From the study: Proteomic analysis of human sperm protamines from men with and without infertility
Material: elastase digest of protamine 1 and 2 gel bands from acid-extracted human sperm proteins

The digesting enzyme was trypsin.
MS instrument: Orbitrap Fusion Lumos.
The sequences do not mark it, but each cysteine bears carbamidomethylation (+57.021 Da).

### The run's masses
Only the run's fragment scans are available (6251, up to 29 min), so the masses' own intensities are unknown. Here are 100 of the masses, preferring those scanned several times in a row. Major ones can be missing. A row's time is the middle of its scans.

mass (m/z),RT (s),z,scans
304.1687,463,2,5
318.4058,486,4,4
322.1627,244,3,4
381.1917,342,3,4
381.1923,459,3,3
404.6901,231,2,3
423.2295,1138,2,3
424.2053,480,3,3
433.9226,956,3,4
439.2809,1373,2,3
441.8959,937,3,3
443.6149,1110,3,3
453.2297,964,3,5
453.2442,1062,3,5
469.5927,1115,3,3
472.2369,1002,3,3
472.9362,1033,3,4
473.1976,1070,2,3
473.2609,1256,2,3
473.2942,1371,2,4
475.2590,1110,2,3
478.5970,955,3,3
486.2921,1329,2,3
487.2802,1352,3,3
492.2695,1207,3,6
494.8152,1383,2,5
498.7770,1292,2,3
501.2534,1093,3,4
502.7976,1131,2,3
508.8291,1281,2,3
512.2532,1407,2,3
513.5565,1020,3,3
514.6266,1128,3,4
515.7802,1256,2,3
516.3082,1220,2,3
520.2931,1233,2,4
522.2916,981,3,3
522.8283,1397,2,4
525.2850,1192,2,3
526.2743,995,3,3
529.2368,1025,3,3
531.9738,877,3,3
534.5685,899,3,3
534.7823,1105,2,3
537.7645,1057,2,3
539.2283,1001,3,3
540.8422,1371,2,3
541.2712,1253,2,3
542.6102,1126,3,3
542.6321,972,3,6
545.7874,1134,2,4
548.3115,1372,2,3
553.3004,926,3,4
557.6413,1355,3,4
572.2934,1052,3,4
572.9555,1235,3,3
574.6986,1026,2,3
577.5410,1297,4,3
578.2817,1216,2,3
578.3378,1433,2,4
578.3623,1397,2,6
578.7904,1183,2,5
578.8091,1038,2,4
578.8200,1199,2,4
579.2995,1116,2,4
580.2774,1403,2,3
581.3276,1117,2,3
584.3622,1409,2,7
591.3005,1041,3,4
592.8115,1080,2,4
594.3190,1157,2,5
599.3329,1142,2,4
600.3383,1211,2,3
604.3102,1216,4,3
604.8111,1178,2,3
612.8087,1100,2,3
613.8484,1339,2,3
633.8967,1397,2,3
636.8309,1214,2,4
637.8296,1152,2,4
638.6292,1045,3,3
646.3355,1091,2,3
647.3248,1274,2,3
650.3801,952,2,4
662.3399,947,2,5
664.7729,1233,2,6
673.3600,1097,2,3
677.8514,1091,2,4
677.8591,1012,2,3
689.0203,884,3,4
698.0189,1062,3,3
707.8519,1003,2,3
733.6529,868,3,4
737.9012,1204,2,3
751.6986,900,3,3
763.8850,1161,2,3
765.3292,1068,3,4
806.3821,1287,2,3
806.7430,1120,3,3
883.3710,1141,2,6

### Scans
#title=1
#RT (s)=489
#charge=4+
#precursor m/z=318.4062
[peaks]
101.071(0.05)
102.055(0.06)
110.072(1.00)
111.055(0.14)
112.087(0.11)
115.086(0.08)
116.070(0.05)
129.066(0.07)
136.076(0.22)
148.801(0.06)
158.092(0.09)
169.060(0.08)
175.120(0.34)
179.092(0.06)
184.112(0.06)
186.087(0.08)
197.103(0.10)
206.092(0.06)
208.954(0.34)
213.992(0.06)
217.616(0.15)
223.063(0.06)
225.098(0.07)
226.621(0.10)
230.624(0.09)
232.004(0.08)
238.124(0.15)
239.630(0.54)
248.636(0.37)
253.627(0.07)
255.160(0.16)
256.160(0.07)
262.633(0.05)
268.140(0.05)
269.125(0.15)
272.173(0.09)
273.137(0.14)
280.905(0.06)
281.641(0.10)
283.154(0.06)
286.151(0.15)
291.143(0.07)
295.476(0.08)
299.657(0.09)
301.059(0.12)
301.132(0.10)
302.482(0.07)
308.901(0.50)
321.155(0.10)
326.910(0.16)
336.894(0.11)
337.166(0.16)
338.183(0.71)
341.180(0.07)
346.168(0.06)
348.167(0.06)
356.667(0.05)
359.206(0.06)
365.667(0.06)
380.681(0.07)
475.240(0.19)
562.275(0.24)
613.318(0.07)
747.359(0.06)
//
Peaks accounted for: y1 = 175.120, y2 = 338.183, y3 = 475.240, y3 2+ = 238.124, y4 = 562.275, y4 2+ = 281.641, y6 = 747.359, y7 3+ = 295.476, b2 = 286.151, b4 2+ = 262.633, b5 2+ = 291.143, y1-NH3 = 158.092, y2-NH3 = 321.155, y6-NH3 2+ = 365.667, b2-H2O = 268.140, b2-NH3 = 269.125, b4-H2O 2+ = 253.627, b6-H2O 2+ = 346.168, a1 = 102.055, a3 = 359.206, int. GQ = 186.087, int. SH-CO = 197.103, int. SH = 225.098, int. HY-CO = 273.137, int. HY = 301.132, imm(Q) = 101.071, imm(H) = 110.072, imm(R-NH3) = 112.087, imm(Y) = 136.076
Possible peptides:
#1 ERTHGQSHYR, 99%
From: Protamine-2 (PRM2, P04554)

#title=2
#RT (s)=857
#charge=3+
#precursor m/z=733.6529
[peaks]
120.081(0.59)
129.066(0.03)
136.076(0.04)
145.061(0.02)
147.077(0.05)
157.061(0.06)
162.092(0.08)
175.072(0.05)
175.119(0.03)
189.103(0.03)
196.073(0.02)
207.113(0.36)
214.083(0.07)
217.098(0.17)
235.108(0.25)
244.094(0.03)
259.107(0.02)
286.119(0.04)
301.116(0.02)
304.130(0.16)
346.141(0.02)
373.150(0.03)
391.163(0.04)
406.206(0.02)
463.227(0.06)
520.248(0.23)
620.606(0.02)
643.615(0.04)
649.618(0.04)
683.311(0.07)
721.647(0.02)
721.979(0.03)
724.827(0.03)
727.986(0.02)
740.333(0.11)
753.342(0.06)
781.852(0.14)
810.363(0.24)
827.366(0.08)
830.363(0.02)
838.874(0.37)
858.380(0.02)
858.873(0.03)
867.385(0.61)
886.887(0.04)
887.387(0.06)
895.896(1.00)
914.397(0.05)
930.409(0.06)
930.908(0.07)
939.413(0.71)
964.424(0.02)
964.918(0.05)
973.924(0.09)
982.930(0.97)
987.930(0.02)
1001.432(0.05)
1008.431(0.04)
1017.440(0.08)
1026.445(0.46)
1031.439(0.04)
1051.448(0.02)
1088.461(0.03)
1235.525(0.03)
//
Peaks accounted for: y1 = 175.119, y4 = 406.206, y5 = 463.227, y6 = 520.248, y7 = 683.311, y8 = 740.333, y9 = 827.366, y10 = 914.397, y11 = 1001.432, y12 = 1088.461, y13 = 1235.525, y15 2+ = 724.827, y16 2+ = 753.342, y17 2+ = 781.852, y18 2+ = 810.363, y19 2+ = 838.874, y20 2+ = 867.385, y21 2+ = 895.896, y22 2+ = 939.413, y23 2+ = 982.930, y24 2+ = 1026.445, b2 = 235.108, b12 = 964.424, y19-NH3 2+ = 830.363, y20-H2O 2+ = 858.380, y20-NH3 2+ = 858.873, y21-H2O 2+ = 886.887, y21-NH3 2+ = 887.387, y22-H2O 2+ = 930.409, y23-H2O 2+ = 973.924, y24-H2O 2+ = 1017.440, b2-H2O = 217.098, b3-H2O = 304.130, b4-H2O = 391.163, a2 = 207.113, prec-NH3 3+ = 727.986, int. SG = 145.061, int. SS-CO = 147.077, int. SS-H2O = 157.061, int. SS = 175.072, int. SGGG = 259.107, imm(F) = 120.081, imm(Y) = 136.076, y22-H2O 2+ 13C = 930.908
Possible peptides:
#1 FSSSGGGGGGGRFSSSSGYGGGSSR, 99%
From: Keratin, type I cytoskeletal 9 (KRT9, P35527) (or a close relative), a common contaminant

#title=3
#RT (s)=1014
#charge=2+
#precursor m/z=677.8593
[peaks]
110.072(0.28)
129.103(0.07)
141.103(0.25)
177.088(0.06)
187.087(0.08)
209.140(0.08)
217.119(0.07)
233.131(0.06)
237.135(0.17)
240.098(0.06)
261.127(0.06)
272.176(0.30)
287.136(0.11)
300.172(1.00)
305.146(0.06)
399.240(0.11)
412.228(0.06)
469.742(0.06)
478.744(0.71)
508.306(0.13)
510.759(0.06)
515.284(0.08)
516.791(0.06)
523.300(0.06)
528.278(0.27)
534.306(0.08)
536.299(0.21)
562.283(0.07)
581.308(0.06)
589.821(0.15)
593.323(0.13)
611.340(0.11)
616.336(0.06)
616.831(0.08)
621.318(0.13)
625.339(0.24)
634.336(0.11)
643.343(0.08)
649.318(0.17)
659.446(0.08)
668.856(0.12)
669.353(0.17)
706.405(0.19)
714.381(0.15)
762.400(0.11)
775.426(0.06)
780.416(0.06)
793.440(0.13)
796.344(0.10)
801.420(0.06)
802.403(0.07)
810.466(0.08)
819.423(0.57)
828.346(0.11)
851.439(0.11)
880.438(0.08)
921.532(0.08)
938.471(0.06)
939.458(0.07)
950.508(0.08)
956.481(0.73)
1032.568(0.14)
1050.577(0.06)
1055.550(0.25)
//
Peaks accounted for: y2 = 177.088, y3 = 305.146, y5 = 562.283, y6 = 649.318, y7 = 762.400, y8 = 819.423, y9 = 956.481, y9 2+ = 478.744, y10 = 1055.550, y10 2+ = 528.278, y11 2+ = 621.318, b2 = 300.172, b3 = 399.240, b4 = 536.299, b5 = 593.323, b6 = 706.405, b7 = 793.440, b8 = 921.532, b9 = 1050.577, b10 2+ = 589.821, b11 2+ = 625.339, y3-H2O = 287.136, y8-NH3 = 802.403, y9-H2O = 938.471, y9-NH3 = 939.458, y9-H2O 2+ = 469.742, b7-H2O = 775.426, b9-H2O = 1032.568, b9-H2O 2+ = 516.791, b10-NH3 2+ = 581.308, b11-H2O 2+ = 616.336, b11-NH3 2+ = 616.831, a2 = 272.176, a4 = 508.306, prec-H2O 2+ = 668.856, prec-NH3 2+ = 669.353, int. VH-CO = 209.140, int. VH = 237.135, imm(H) = 110.072
Possible peptides:
#1 LWVHGLSKEQAS, 99%
From: Semenogelin-2 (SEMG2, Q02383)

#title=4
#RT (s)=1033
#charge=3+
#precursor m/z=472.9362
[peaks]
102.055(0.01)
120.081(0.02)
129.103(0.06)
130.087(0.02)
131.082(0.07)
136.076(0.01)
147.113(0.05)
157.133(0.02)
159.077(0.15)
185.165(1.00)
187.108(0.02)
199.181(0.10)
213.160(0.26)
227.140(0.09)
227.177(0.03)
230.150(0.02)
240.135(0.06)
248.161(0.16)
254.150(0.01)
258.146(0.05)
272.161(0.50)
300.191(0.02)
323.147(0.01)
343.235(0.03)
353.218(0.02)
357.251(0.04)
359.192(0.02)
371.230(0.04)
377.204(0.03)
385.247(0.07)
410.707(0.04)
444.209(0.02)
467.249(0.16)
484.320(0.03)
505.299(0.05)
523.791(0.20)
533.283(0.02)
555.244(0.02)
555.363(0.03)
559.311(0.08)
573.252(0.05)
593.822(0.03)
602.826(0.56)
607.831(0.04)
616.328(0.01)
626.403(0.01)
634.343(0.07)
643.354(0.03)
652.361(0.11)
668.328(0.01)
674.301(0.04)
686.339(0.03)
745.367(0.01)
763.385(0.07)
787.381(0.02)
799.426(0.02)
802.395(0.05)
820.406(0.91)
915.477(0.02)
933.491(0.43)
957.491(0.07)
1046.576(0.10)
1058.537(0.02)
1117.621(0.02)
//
Peaks accounted for: y1 = 147.113, y2 = 248.161, y3 = 377.204, y4 = 505.299, y5 = 634.343, y6 = 763.385, y7 = 820.406, y7 2+ = 410.707, y8 = 933.491, y8 2+ = 467.249, y9 = 1046.576, y9 2+ = 523.791, y10 = 1117.621, y10 2+ = 559.311, y11 2+ = 602.826, y12 2+ = 652.361, b2 = 213.160, b3 = 300.191, b4 = 371.230, y1-H2O = 129.103, y1-NH3 = 130.087, y2-H2O = 230.150, y3-H2O = 359.192, y5-H2O = 616.328, y7-H2O = 802.395, y8-H2O = 915.477, y11-H2O 2+ = 593.822, y12-H2O 2+ = 643.354, b4-H2O = 353.218, a2 = 185.165, a4 = 343.235, int. SA-CO = 131.082, int. SA = 159.077, int. VS = 187.108, int. LI-CO = 199.181, int. LI = 227.177, int. EK-H2O = 240.135, int. SAL-H2O = 254.150, int. EK = 258.146, int. SAL = 272.161, int. SALI = 385.247, int. GEEK = 444.209, imm(E) = 102.055
Possible peptides:
#1 LVSALIGEEKETK, 99%
From: A-kinase anchor protein 4 (AKAP4, Q5JQC9)

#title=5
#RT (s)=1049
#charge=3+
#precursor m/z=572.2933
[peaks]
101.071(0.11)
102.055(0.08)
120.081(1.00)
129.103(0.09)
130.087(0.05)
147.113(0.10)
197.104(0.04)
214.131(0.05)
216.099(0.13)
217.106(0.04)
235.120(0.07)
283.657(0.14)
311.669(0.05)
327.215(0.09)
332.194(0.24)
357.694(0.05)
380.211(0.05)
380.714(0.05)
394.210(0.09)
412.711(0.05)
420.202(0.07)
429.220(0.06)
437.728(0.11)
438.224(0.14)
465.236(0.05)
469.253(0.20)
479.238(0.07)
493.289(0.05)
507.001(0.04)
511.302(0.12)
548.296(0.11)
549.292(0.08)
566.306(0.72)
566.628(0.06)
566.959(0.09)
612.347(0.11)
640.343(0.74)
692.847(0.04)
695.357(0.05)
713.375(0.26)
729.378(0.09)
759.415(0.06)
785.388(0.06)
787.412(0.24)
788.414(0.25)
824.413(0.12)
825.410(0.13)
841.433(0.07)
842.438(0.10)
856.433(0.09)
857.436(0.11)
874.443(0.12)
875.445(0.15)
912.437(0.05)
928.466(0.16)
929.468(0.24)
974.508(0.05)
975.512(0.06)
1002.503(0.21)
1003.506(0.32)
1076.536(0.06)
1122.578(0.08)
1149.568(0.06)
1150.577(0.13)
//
Peaks accounted for: y1 = 147.113, y3 = 332.194, y4 = 469.253, y5 = 566.306, y5 2+ = 283.657, y6 = 713.375, y7 = 841.433, y8 = 928.466, b2 = 214.131, b3 = 327.215, b5 = 511.302, b6 = 640.343, b7 = 787.412, b7 2+ = 394.210, b8 = 874.443, b8 2+ = 437.728, b9 = 1002.503, b10 = 1149.568, y1-H2O = 129.103, y1-NH3 = 130.087, y7-NH3 = 824.413, y7-NH3 2+ = 412.711, b2-NH3 = 197.104, b5-H2O = 493.289, b6-H2O 2+ = 311.669, b8-H2O = 856.433, a6 = 612.347, a7 = 759.415, a9 = 974.508, int. SQ = 216.099, int. PH = 235.120, int. PHGQ = 420.202, imm(Q) = 101.071, imm(E) = 102.055, imm(F) = 120.081, a9 13C = 975.512
Possible peptides:
#1 GRLPSEFSQFPHGQK, 99%
From: Semenogelin-1 (SEMG1, P04279)

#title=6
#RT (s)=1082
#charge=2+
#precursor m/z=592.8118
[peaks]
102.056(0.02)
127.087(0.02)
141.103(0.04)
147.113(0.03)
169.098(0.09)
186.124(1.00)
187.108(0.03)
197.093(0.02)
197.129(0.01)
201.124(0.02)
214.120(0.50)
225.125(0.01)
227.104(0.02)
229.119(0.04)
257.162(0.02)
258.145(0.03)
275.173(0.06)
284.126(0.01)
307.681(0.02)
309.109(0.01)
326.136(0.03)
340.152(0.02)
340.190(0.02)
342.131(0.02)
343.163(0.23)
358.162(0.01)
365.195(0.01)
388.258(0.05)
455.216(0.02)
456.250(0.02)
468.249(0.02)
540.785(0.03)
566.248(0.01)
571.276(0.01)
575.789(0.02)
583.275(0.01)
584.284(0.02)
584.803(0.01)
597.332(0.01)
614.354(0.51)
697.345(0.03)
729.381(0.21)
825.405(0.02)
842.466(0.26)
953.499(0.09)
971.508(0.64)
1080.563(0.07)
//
Peaks accounted for: y1 = 147.113, y2 = 275.173, y3 = 388.258, y5 = 614.354, y5 2+ = 307.681, y6 = 729.381, y6 2+ = 365.195, y7 = 842.466, y8 = 971.508, b2 = 214.120, b3 = 343.163, b4 = 456.250, b5 = 571.276, y2-H2O = 257.162, y2-NH3 = 258.145, y5-NH3 = 597.332, y8-H2O = 953.499, b2-NH3 = 197.093, b3-NH3 = 326.136, a2 = 186.124, int. VE-CO = 201.124, int. PE = 227.104, int. VE = 229.119, int. ELD-H2O = 340.152, int. PEI = 340.190, int. DPE = 342.131, int. ELD = 358.162, int. ELDP = 455.216, int. PEIQ = 468.249, imm(E) = 102.056
Possible peptides:
#1 NVELDPEIQK, 50%
#2 NVEIDPEIQK, 50%
From: Keratin, type II cytoskeletal 1 (KRT1, P04264) (or a close relative), a common contaminant

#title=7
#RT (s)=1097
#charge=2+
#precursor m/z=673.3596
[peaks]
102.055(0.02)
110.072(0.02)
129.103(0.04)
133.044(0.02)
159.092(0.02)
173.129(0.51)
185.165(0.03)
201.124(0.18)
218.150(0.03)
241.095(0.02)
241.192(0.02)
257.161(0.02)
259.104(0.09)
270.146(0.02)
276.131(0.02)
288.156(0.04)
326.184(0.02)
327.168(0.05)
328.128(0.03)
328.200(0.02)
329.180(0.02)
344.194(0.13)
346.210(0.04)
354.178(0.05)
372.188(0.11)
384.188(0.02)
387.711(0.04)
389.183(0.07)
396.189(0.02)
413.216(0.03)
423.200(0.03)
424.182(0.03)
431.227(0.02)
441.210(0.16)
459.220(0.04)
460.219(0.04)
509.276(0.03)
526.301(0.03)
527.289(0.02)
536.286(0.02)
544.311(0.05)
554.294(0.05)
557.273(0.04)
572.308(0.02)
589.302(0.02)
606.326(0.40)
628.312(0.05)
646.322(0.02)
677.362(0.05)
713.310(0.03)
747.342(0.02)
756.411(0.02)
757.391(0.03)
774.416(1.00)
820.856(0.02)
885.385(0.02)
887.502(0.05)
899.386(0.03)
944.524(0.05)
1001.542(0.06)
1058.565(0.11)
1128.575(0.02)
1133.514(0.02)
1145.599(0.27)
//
Peaks accounted for: y2 = 218.150, y3 = 346.210, y4 = 509.276, y5 = 606.326, y6 = 677.362, y7 = 774.416, y7 2+ = 387.711, y8 = 887.502, y9 = 944.524, y10 = 1001.542, y11 = 1058.565, y12 = 1145.599, b2 = 201.124, b3 = 288.156, b6 = 459.220, b7 = 572.308, b12 = 1128.575, y1-H2O = 129.103, y3-H2O = 328.200, y3-NH3 = 329.180, y5-NH3 = 589.302, y7-NH3 = 757.391, b3-H2O = 270.146, b4-H2O = 327.168, b5-H2O = 384.188, b6-H2O = 441.210, b7-H2O = 554.294, a2 = 173.129, a6 = 431.227, a7 = 544.311, int. SGGG = 259.104, int. PYQ = 389.183, int. APYQ = 460.219, int. PAPYQ = 557.273, int. PAPYQA = 628.312
Possible peptides:
#1 SISGGGLPAPYQAK, 99%
From: Carbonic anhydrase 4 (CA4, P22748)

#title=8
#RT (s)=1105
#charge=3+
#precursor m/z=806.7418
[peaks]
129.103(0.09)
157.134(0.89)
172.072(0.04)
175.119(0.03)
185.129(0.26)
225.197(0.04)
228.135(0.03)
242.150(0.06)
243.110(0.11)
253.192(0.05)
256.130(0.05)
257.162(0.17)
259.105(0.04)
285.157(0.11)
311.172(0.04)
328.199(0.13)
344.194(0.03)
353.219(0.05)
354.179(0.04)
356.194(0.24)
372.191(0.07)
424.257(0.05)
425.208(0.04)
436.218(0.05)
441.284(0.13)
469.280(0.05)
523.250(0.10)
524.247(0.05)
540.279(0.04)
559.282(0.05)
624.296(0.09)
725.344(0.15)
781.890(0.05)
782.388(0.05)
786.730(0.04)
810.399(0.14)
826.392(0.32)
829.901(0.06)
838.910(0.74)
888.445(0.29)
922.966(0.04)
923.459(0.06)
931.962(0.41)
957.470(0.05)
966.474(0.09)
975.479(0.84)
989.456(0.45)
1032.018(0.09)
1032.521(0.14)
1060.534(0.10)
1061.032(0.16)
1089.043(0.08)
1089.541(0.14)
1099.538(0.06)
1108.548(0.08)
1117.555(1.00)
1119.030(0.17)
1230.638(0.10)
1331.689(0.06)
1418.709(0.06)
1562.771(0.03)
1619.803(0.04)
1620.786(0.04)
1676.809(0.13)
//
Peaks accounted for: y1 = 175.119, y4 = 436.218, y5 = 523.250, y6 = 624.296, y7 = 725.344, y8 = 826.392, y9 = 989.456, y10 = 1117.555, y10 2+ = 559.282, y11 = 1230.638, y12 = 1331.689, y13 = 1418.709, y15 = 1562.771, y15 2+ = 781.890, y16 = 1619.803, y16 2+ = 810.399, y17 = 1676.809, y17 2+ = 838.910, y18 2+ = 888.445, y19 2+ = 931.962, y20 2+ = 975.479, y21 2+ = 1032.018, y22 2+ = 1060.534, y23 2+ = 1089.043, b2 = 185.129, b3 = 242.150, b5 = 356.194, b6 = 469.280, y10-H2O = 1099.538, y17-H2O 2+ = 829.901, y20-H2O 2+ = 966.474, y24-H2O 2+ = 1108.548, a2 = 157.134, a5 = 328.199, a6 = 441.284, int. GGG = 172.072, int. IGG = 228.135, int. GGGS = 259.105, int. IGGG = 285.157, y15 2+ 13C = 782.388, y21 2+ 13C = 1032.521, y22 2+ 13C = 1061.032, y23 2+ 13C = 1089.541
Possible peptides:
#1 AIGGGLSSVGGGSSTIKYTTTSSSSR, 99%
From: Keratin, type II cytoskeletal 6C (KRT6C, P48668) (or a close relative), a common contaminant

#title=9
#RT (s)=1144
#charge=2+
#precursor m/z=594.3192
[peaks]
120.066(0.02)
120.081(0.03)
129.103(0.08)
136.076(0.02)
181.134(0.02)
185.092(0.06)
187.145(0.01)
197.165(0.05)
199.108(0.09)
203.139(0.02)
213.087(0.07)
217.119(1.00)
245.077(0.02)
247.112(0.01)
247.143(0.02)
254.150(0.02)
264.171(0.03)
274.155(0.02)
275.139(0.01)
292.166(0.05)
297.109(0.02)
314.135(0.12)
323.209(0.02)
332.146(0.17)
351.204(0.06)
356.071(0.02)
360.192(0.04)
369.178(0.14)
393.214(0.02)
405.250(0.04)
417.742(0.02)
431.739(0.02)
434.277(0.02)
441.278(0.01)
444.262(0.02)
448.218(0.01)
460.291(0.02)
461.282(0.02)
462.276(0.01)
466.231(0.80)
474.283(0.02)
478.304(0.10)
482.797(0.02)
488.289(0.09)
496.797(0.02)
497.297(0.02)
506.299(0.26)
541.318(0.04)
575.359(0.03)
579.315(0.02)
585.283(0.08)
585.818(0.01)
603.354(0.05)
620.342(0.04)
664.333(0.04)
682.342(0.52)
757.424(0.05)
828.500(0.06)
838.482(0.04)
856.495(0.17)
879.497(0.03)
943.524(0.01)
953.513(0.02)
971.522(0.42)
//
Peaks accounted for: y1 = 120.066, y2 = 217.119, y3 = 332.146, y7 = 682.342, b2 = 292.166, b3 = 393.214, b4 = 506.299, b5 = 603.354, b7 = 757.424, b8 = 856.495, b9 = 971.522, y2-H2O = 199.108, y3-H2O = 314.135, y7-H2O = 664.333, b2-H2O = 274.155, b2-NH3 = 275.139, b4-H2O = 488.289, b8-H2O = 838.482, b9-H2O = 953.513, a2 = 264.171, a4 = 478.304, a5 = 575.359, a8 = 828.500, a9 = 943.524, int. DP-CO = 185.092, int. DP = 213.087, int. PGV = 254.150, int. PPGV = 351.204, int. PGVD = 369.178, int. PPGVD = 466.231, imm(Y) = 136.076
Possible peptides:
#1 KYTLPPGVDPT, 99%
From: Heat shock protein beta-1 (HSPB1, P04792)

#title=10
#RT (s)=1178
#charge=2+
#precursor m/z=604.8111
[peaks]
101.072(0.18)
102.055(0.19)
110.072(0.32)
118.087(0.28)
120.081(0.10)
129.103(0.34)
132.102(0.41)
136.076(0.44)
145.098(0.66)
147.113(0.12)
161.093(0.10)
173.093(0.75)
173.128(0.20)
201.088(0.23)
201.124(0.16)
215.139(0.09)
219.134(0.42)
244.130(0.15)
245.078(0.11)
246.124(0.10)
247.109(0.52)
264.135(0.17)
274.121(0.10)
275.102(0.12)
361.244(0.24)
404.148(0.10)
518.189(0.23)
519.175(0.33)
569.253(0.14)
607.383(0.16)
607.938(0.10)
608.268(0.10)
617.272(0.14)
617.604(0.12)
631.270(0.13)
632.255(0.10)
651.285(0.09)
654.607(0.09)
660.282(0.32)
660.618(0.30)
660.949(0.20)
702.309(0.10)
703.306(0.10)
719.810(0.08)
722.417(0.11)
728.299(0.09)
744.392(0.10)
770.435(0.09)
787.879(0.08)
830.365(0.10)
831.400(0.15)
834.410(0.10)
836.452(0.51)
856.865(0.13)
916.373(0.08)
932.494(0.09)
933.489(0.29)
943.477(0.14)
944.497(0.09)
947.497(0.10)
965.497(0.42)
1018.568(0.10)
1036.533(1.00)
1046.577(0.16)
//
Peaks accounted for: y1 = 147.113, y3 = 361.244, y5 = 607.383, y6 = 722.417, y7 = 836.452, y8 = 965.497, y9 = 1036.533, b2 = 173.093, b3 = 244.130, y1-H2O = 129.103, b8-H2O = 830.365, a2 = 145.098, imm(E) = 102.055, imm(F) = 120.081
Possible peptides:
#1 TAAENDFVTLK, 99%
From: Keratin, type II cytoskeletal 2 epidermal (KRT2, P35908) (or a close relative), a common contaminant

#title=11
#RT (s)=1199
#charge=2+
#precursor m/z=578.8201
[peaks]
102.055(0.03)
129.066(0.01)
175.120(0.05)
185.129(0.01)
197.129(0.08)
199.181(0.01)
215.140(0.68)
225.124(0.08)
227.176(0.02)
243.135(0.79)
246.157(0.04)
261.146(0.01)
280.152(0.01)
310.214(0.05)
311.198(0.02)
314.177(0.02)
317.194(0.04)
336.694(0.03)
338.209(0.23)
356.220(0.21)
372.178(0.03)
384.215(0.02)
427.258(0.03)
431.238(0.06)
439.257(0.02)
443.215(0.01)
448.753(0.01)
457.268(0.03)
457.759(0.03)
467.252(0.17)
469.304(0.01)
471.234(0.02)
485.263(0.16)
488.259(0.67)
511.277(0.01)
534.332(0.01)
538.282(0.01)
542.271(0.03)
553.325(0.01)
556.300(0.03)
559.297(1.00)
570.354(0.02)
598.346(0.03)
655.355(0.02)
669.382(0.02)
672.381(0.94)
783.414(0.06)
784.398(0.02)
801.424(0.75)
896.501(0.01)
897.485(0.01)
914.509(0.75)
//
Peaks accounted for: y1 = 175.120, y2 = 246.157, y3 = 317.194, y4 = 431.238, y5 = 488.259, y6 = 559.297, y6 2+ = 280.152, y7 = 672.381, y7 2+ = 336.694, y8 = 801.424, y9 = 914.509, y9 2+ = 457.759, b2 = 243.135, b3 = 356.220, b4 = 485.263, b5 = 598.346, b6 = 669.382, y5-NH3 = 471.234, y6-NH3 = 542.271, y7-NH3 = 655.355, y8-H2O = 783.414, y8-NH3 = 784.398, y9-H2O = 896.501, y9-NH3 = 897.485, y9-H2O 2+ = 448.753, b2-H2O = 225.124, b3-H2O = 338.209, b4-H2O = 467.252, a1 = 102.055, a2 = 215.140, a4 = 457.268, a5 = 570.354, int. AG = 129.066, int. LA = 185.129, int. IL-CO = 199.181, int. IL = 227.176, int. LELA = 427.258, int. ILEL = 469.304
Possible peptides:
#1 EILELAGNAAR, 99%
From: Histone H2AX (H2AX, P16104) (or a close relative)

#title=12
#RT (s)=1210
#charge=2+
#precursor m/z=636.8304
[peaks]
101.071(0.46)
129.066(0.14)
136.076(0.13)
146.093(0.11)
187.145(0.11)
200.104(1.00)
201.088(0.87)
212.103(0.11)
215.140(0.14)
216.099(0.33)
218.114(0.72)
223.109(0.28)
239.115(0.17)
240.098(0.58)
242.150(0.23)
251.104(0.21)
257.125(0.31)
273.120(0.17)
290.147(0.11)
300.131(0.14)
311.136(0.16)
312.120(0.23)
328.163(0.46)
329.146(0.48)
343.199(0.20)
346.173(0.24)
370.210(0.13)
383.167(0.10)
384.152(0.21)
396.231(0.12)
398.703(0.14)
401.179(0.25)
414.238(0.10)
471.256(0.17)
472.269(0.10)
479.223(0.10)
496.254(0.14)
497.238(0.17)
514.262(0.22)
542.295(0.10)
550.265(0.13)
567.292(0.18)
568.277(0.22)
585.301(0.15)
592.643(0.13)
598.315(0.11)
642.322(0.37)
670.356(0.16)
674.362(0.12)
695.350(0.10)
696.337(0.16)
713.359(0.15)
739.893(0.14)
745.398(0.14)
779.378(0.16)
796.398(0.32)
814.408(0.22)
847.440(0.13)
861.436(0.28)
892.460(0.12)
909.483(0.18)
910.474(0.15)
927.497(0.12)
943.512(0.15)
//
Peaks accounted for: y2 = 218.114, y3 = 346.173, b2 = 216.099, b3 = 273.120, b4 = 401.179, b5 = 514.262, b6 = 585.301, b7 = 713.359, b8 = 814.408, b9 = 927.497, y2-H2O = 200.104, y2-NH3 = 201.088, y3-H2O = 328.163, y3-NH3 = 329.146, y5-H2O = 542.295, y6-H2O = 670.356, b4-H2O = 383.167, b4-NH3 = 384.152, b5-H2O = 496.254, b5-NH3 = 497.238, b6-H2O = 567.292, b6-NH3 = 568.277, b7-H2O = 695.350, b7-NH3 = 696.337, b8-H2O = 796.398, b9-H2O = 909.483, b9-NH3 = 910.474, int. TL-CO = 187.145, int. TL = 215.140, int. QL = 242.150, int. QQ = 257.125, int. NGQ = 300.131, int. QTL = 343.199, int. LQQ = 370.210, int. LAQT = 414.238, int. QTLQ = 471.256, imm(Q) = 101.071
Possible peptides:
#1 TNGQLAQTLQQA, 99%
From: Chymotrypsin-like elastase family member 1 (CELA1, Q9UNI1)

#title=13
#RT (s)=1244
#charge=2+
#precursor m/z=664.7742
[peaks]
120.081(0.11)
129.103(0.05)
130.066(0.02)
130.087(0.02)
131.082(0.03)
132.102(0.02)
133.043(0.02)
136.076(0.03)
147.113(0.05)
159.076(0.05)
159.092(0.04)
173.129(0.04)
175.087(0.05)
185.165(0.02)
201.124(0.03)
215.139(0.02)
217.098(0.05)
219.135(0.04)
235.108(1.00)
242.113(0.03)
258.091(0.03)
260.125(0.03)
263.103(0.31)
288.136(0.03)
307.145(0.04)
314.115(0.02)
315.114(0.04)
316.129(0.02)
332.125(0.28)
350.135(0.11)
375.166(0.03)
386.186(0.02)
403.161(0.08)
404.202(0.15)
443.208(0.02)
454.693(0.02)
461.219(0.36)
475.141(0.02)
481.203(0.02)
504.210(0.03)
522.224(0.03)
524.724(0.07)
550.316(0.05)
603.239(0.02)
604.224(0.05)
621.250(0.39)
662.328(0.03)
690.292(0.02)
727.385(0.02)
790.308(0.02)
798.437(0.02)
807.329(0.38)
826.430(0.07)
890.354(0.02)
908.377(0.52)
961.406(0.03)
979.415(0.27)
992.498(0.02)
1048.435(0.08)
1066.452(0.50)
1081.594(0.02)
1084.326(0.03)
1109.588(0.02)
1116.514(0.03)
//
Peaks accounted for: y1 = 147.113, y2 = 307.145, y3 = 404.202, y4 = 461.219, y5 = 621.250, y6 = 807.329, y7 = 908.377, y7 2+ = 454.693, y8 = 979.415, y9 = 1066.452, b2 = 263.103, b3 = 350.135, b5 = 522.224, y1-H2O = 129.103, y1-NH3 = 130.087, y3-H2O = 386.186, y4-H2O = 443.208, y5-NH3 = 604.224, y6-NH3 = 790.308, y8-H2O = 961.406, y8-H2O 2+ = 481.203, y9-H2O = 1048.435, y9-H2O 2+ = 524.724, b3-H2O = 332.125, b4-H2O = 403.161, b5-H2O = 504.210, b6-H2O = 690.292, a2 = 235.108, int. SA-CO = 131.082, int. SA = 159.076, int. SAT-H2O = 242.113, int. PC = 258.091, int. SAT = 260.125, int. TW = 288.136, int. CGP = 315.114, int. CGPC = 475.141, imm(F) = 120.081, imm(C(cam)) = 133.043, imm(W) = 159.092
Possible peptides:
#1 DFSATWCGPCK, 99%
From: Thioredoxin (TXN, P10599)

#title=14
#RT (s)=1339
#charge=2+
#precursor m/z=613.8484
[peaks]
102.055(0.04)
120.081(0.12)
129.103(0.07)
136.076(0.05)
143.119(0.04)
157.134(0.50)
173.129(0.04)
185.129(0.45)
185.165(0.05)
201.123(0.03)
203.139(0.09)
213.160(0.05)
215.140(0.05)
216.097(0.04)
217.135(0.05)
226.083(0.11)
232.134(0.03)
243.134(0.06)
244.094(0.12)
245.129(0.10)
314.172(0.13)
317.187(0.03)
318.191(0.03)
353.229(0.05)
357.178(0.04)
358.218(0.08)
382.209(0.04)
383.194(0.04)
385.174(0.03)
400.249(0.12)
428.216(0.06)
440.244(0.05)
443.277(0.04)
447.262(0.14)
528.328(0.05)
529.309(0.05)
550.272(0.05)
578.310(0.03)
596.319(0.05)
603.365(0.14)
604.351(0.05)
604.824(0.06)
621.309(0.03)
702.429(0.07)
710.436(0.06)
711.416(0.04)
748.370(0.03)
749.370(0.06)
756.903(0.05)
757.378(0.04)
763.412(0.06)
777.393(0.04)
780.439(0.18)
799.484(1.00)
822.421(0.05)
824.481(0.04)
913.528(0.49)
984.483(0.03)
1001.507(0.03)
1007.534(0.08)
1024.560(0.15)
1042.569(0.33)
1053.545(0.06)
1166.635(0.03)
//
Peaks accounted for: y2 = 203.139, y4 = 447.262, y5 = 603.365, y6 = 702.429, y7 = 799.484, y7 2+ = 400.249, y8 = 913.528, y9 = 1042.569, b2 = 185.129, b3 = 314.172, b4 = 428.216, b7 = 780.439, b9 = 1024.560, b7-NH3 = 763.412, b7-NH3 2+ = 382.209, b9-NH3 = 1007.534, a2 = 157.134, int. LE-CO = 215.140, int. EN-CO = 216.097, int. PF-CO = 217.135, int. EN-H2O = 226.083, int. LE = 243.134, int. EN = 244.094, int. PF = 245.129, int. PVR = 353.229, int. LEN = 357.178, int. PVRPFL = 710.436, imm(E) = 102.055, imm(F) = 120.081
Possible peptides:
#1 ALENPVRPFLA, 99%
From: Phosphoglycerate kinase 2 (PGK2, P07205)

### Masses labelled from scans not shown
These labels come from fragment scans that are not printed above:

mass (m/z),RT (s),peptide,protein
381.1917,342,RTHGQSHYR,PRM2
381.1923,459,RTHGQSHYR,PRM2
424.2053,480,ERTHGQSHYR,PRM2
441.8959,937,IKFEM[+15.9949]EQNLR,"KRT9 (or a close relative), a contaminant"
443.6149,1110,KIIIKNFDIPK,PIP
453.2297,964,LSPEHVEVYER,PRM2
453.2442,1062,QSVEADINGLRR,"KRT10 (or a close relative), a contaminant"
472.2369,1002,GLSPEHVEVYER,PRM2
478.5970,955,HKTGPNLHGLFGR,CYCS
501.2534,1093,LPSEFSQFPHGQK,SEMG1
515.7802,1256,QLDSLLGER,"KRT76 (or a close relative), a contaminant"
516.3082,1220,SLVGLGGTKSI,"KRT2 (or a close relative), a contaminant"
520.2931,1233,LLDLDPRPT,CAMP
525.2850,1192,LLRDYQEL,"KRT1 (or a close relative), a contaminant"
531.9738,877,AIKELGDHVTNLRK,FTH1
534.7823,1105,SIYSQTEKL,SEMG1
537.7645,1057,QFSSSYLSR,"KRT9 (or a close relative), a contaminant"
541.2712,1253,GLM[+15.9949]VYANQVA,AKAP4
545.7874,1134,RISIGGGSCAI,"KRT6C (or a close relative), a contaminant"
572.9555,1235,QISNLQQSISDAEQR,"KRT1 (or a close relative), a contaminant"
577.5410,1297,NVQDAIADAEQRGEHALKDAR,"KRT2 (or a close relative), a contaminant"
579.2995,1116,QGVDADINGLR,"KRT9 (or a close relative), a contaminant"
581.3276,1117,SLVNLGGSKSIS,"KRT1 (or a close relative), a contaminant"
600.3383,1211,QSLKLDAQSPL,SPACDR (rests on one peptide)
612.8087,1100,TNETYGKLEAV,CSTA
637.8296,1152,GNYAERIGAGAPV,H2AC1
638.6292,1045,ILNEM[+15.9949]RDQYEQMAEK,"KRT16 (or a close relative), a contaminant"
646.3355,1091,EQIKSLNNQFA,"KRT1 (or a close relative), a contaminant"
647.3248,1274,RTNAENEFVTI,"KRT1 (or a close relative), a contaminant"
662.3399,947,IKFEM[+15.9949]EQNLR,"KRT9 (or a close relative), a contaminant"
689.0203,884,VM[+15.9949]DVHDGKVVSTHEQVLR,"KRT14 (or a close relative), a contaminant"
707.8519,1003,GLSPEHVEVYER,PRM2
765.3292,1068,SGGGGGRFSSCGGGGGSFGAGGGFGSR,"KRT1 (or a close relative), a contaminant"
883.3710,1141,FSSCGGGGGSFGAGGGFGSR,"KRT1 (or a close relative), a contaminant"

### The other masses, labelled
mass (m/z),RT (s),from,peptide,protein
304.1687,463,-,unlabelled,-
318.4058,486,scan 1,ERTHGQSHYR,PRM2
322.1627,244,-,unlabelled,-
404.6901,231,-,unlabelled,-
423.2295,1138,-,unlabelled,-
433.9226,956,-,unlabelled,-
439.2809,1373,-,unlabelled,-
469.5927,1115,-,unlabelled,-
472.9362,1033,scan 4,LVSALIGEEKETK,AKAP4
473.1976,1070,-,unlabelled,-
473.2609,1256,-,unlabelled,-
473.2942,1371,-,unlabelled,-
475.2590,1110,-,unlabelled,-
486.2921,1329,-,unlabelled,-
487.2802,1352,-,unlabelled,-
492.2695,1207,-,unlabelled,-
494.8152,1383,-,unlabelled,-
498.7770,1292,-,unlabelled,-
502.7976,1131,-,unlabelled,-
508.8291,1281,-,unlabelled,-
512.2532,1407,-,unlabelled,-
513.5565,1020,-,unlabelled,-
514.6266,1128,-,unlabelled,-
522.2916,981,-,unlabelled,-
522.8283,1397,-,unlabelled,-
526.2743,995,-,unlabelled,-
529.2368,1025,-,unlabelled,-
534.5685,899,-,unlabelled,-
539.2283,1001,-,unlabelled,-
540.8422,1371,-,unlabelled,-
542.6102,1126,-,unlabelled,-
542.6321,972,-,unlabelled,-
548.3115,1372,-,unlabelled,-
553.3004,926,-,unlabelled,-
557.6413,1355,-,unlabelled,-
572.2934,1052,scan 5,GRLPSEFSQFPHGQK,SEMG1
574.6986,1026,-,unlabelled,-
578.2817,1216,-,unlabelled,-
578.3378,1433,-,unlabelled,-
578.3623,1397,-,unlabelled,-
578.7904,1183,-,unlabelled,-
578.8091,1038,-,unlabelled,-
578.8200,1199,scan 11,EILELAGNAAR,H2AX (or a close relative)
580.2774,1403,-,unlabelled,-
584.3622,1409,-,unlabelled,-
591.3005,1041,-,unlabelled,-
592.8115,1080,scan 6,NVELDPEIQK (I or L uncertain),"KRT1 (or a close relative), a contaminant"
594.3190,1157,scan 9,KYTLPPGVDPT,HSPB1
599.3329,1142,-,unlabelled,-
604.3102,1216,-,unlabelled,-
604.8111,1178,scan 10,TAAENDFVTLK,"KRT2 (or a close relative), a contaminant"
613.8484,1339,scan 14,ALENPVRPFLA,PGK2
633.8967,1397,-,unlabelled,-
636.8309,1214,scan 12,TNGQLAQTLQQA,CELA1
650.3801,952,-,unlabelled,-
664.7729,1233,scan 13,DFSATWCGPCK,TXN
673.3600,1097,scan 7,SISGGGLPAPYQAK,CA4
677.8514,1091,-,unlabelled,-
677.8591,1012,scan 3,LWVHGLSKEQAS,SEMG2
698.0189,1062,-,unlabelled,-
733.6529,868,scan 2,FSSSGGGGGGGRFSSSSGYGGGSSR,"KRT9 (or a close relative), a contaminant"
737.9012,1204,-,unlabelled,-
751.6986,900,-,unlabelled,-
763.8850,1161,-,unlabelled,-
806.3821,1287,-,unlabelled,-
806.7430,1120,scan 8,AIGGGLSSVGGGSSTIKYTTTSSSSR,"KRT6C (or a close relative), a contaminant"

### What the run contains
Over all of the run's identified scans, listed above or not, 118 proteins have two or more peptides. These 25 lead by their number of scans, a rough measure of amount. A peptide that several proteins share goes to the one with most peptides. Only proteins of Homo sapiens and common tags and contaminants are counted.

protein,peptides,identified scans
"Keratin, type II cytoskeletal 1 (KRT1, P04264), a common contaminant",88,160
"Keratin, type I cytoskeletal 10 (KRT10, P13645), a common contaminant",63,105
"Protamine-2 (PRM2, P04554)",30,88
"Keratin, type I cytoskeletal 14 (KRT14, P02533), a common contaminant",42,87
"Semenogelin-1 (SEMG1, P04279)",52,85
"Keratin, type I cytoskeletal 9 (KRT9, P35527), a common contaminant",46,82
"Keratin, type II cytoskeletal 6C (KRT6C, P48668) (or a close relative), a common contaminant",41,72
"Keratin, type II cytoskeletal 2 epidermal (KRT2, P35908), a common contaminant",38,63
"A-kinase anchor protein 4 (AKAP4, Q5JQC9)",29,42
"Semenogelin-2 (SEMG2, Q02383)",22,40
"Keratin, type I cytoskeletal 16 (KRT16, P08779), a common contaminant",21,38
"Keratin, type II cytoskeletal 2 oral (KRT76, Q01546), a common contaminant",22,31
"Histone H2A type 1-A (H2AC1, Q96QV6)",18,27
"Cathelicidin antimicrobial peptide (CAMP, P49913)",10,21
"Trypsin (P00761, Sus scrofa), a common contaminant",14,20
"Alpha-S1-casein (CSN1S1, P02662, Bos taurus), a common contaminant",12,20
"A-kinase anchor protein 3 (AKAP3, O75969)",12,19
"Keratin, type II cytoskeletal 5 (KRT5, P13647), a common contaminant",14,18
"Prostatic acid phosphatase (ACP3, P15309)",9,17
"Protein S100-A9 (S100A9, P06702)",9,17
"Histone H2B type 1-A (H2BC1, Q96A08)",10,16
"Dermcidin (DCD, P81605), a common contaminant",11,15
"Beta-lactoglobulin (LGB, P02754, Bos taurus), a common contaminant",11,14
"Cytochrome c (CYCS, P99999)",6,14
"Chymotrypsin-like elastase family member 1 (CELA1, Q9UNI1)",9,13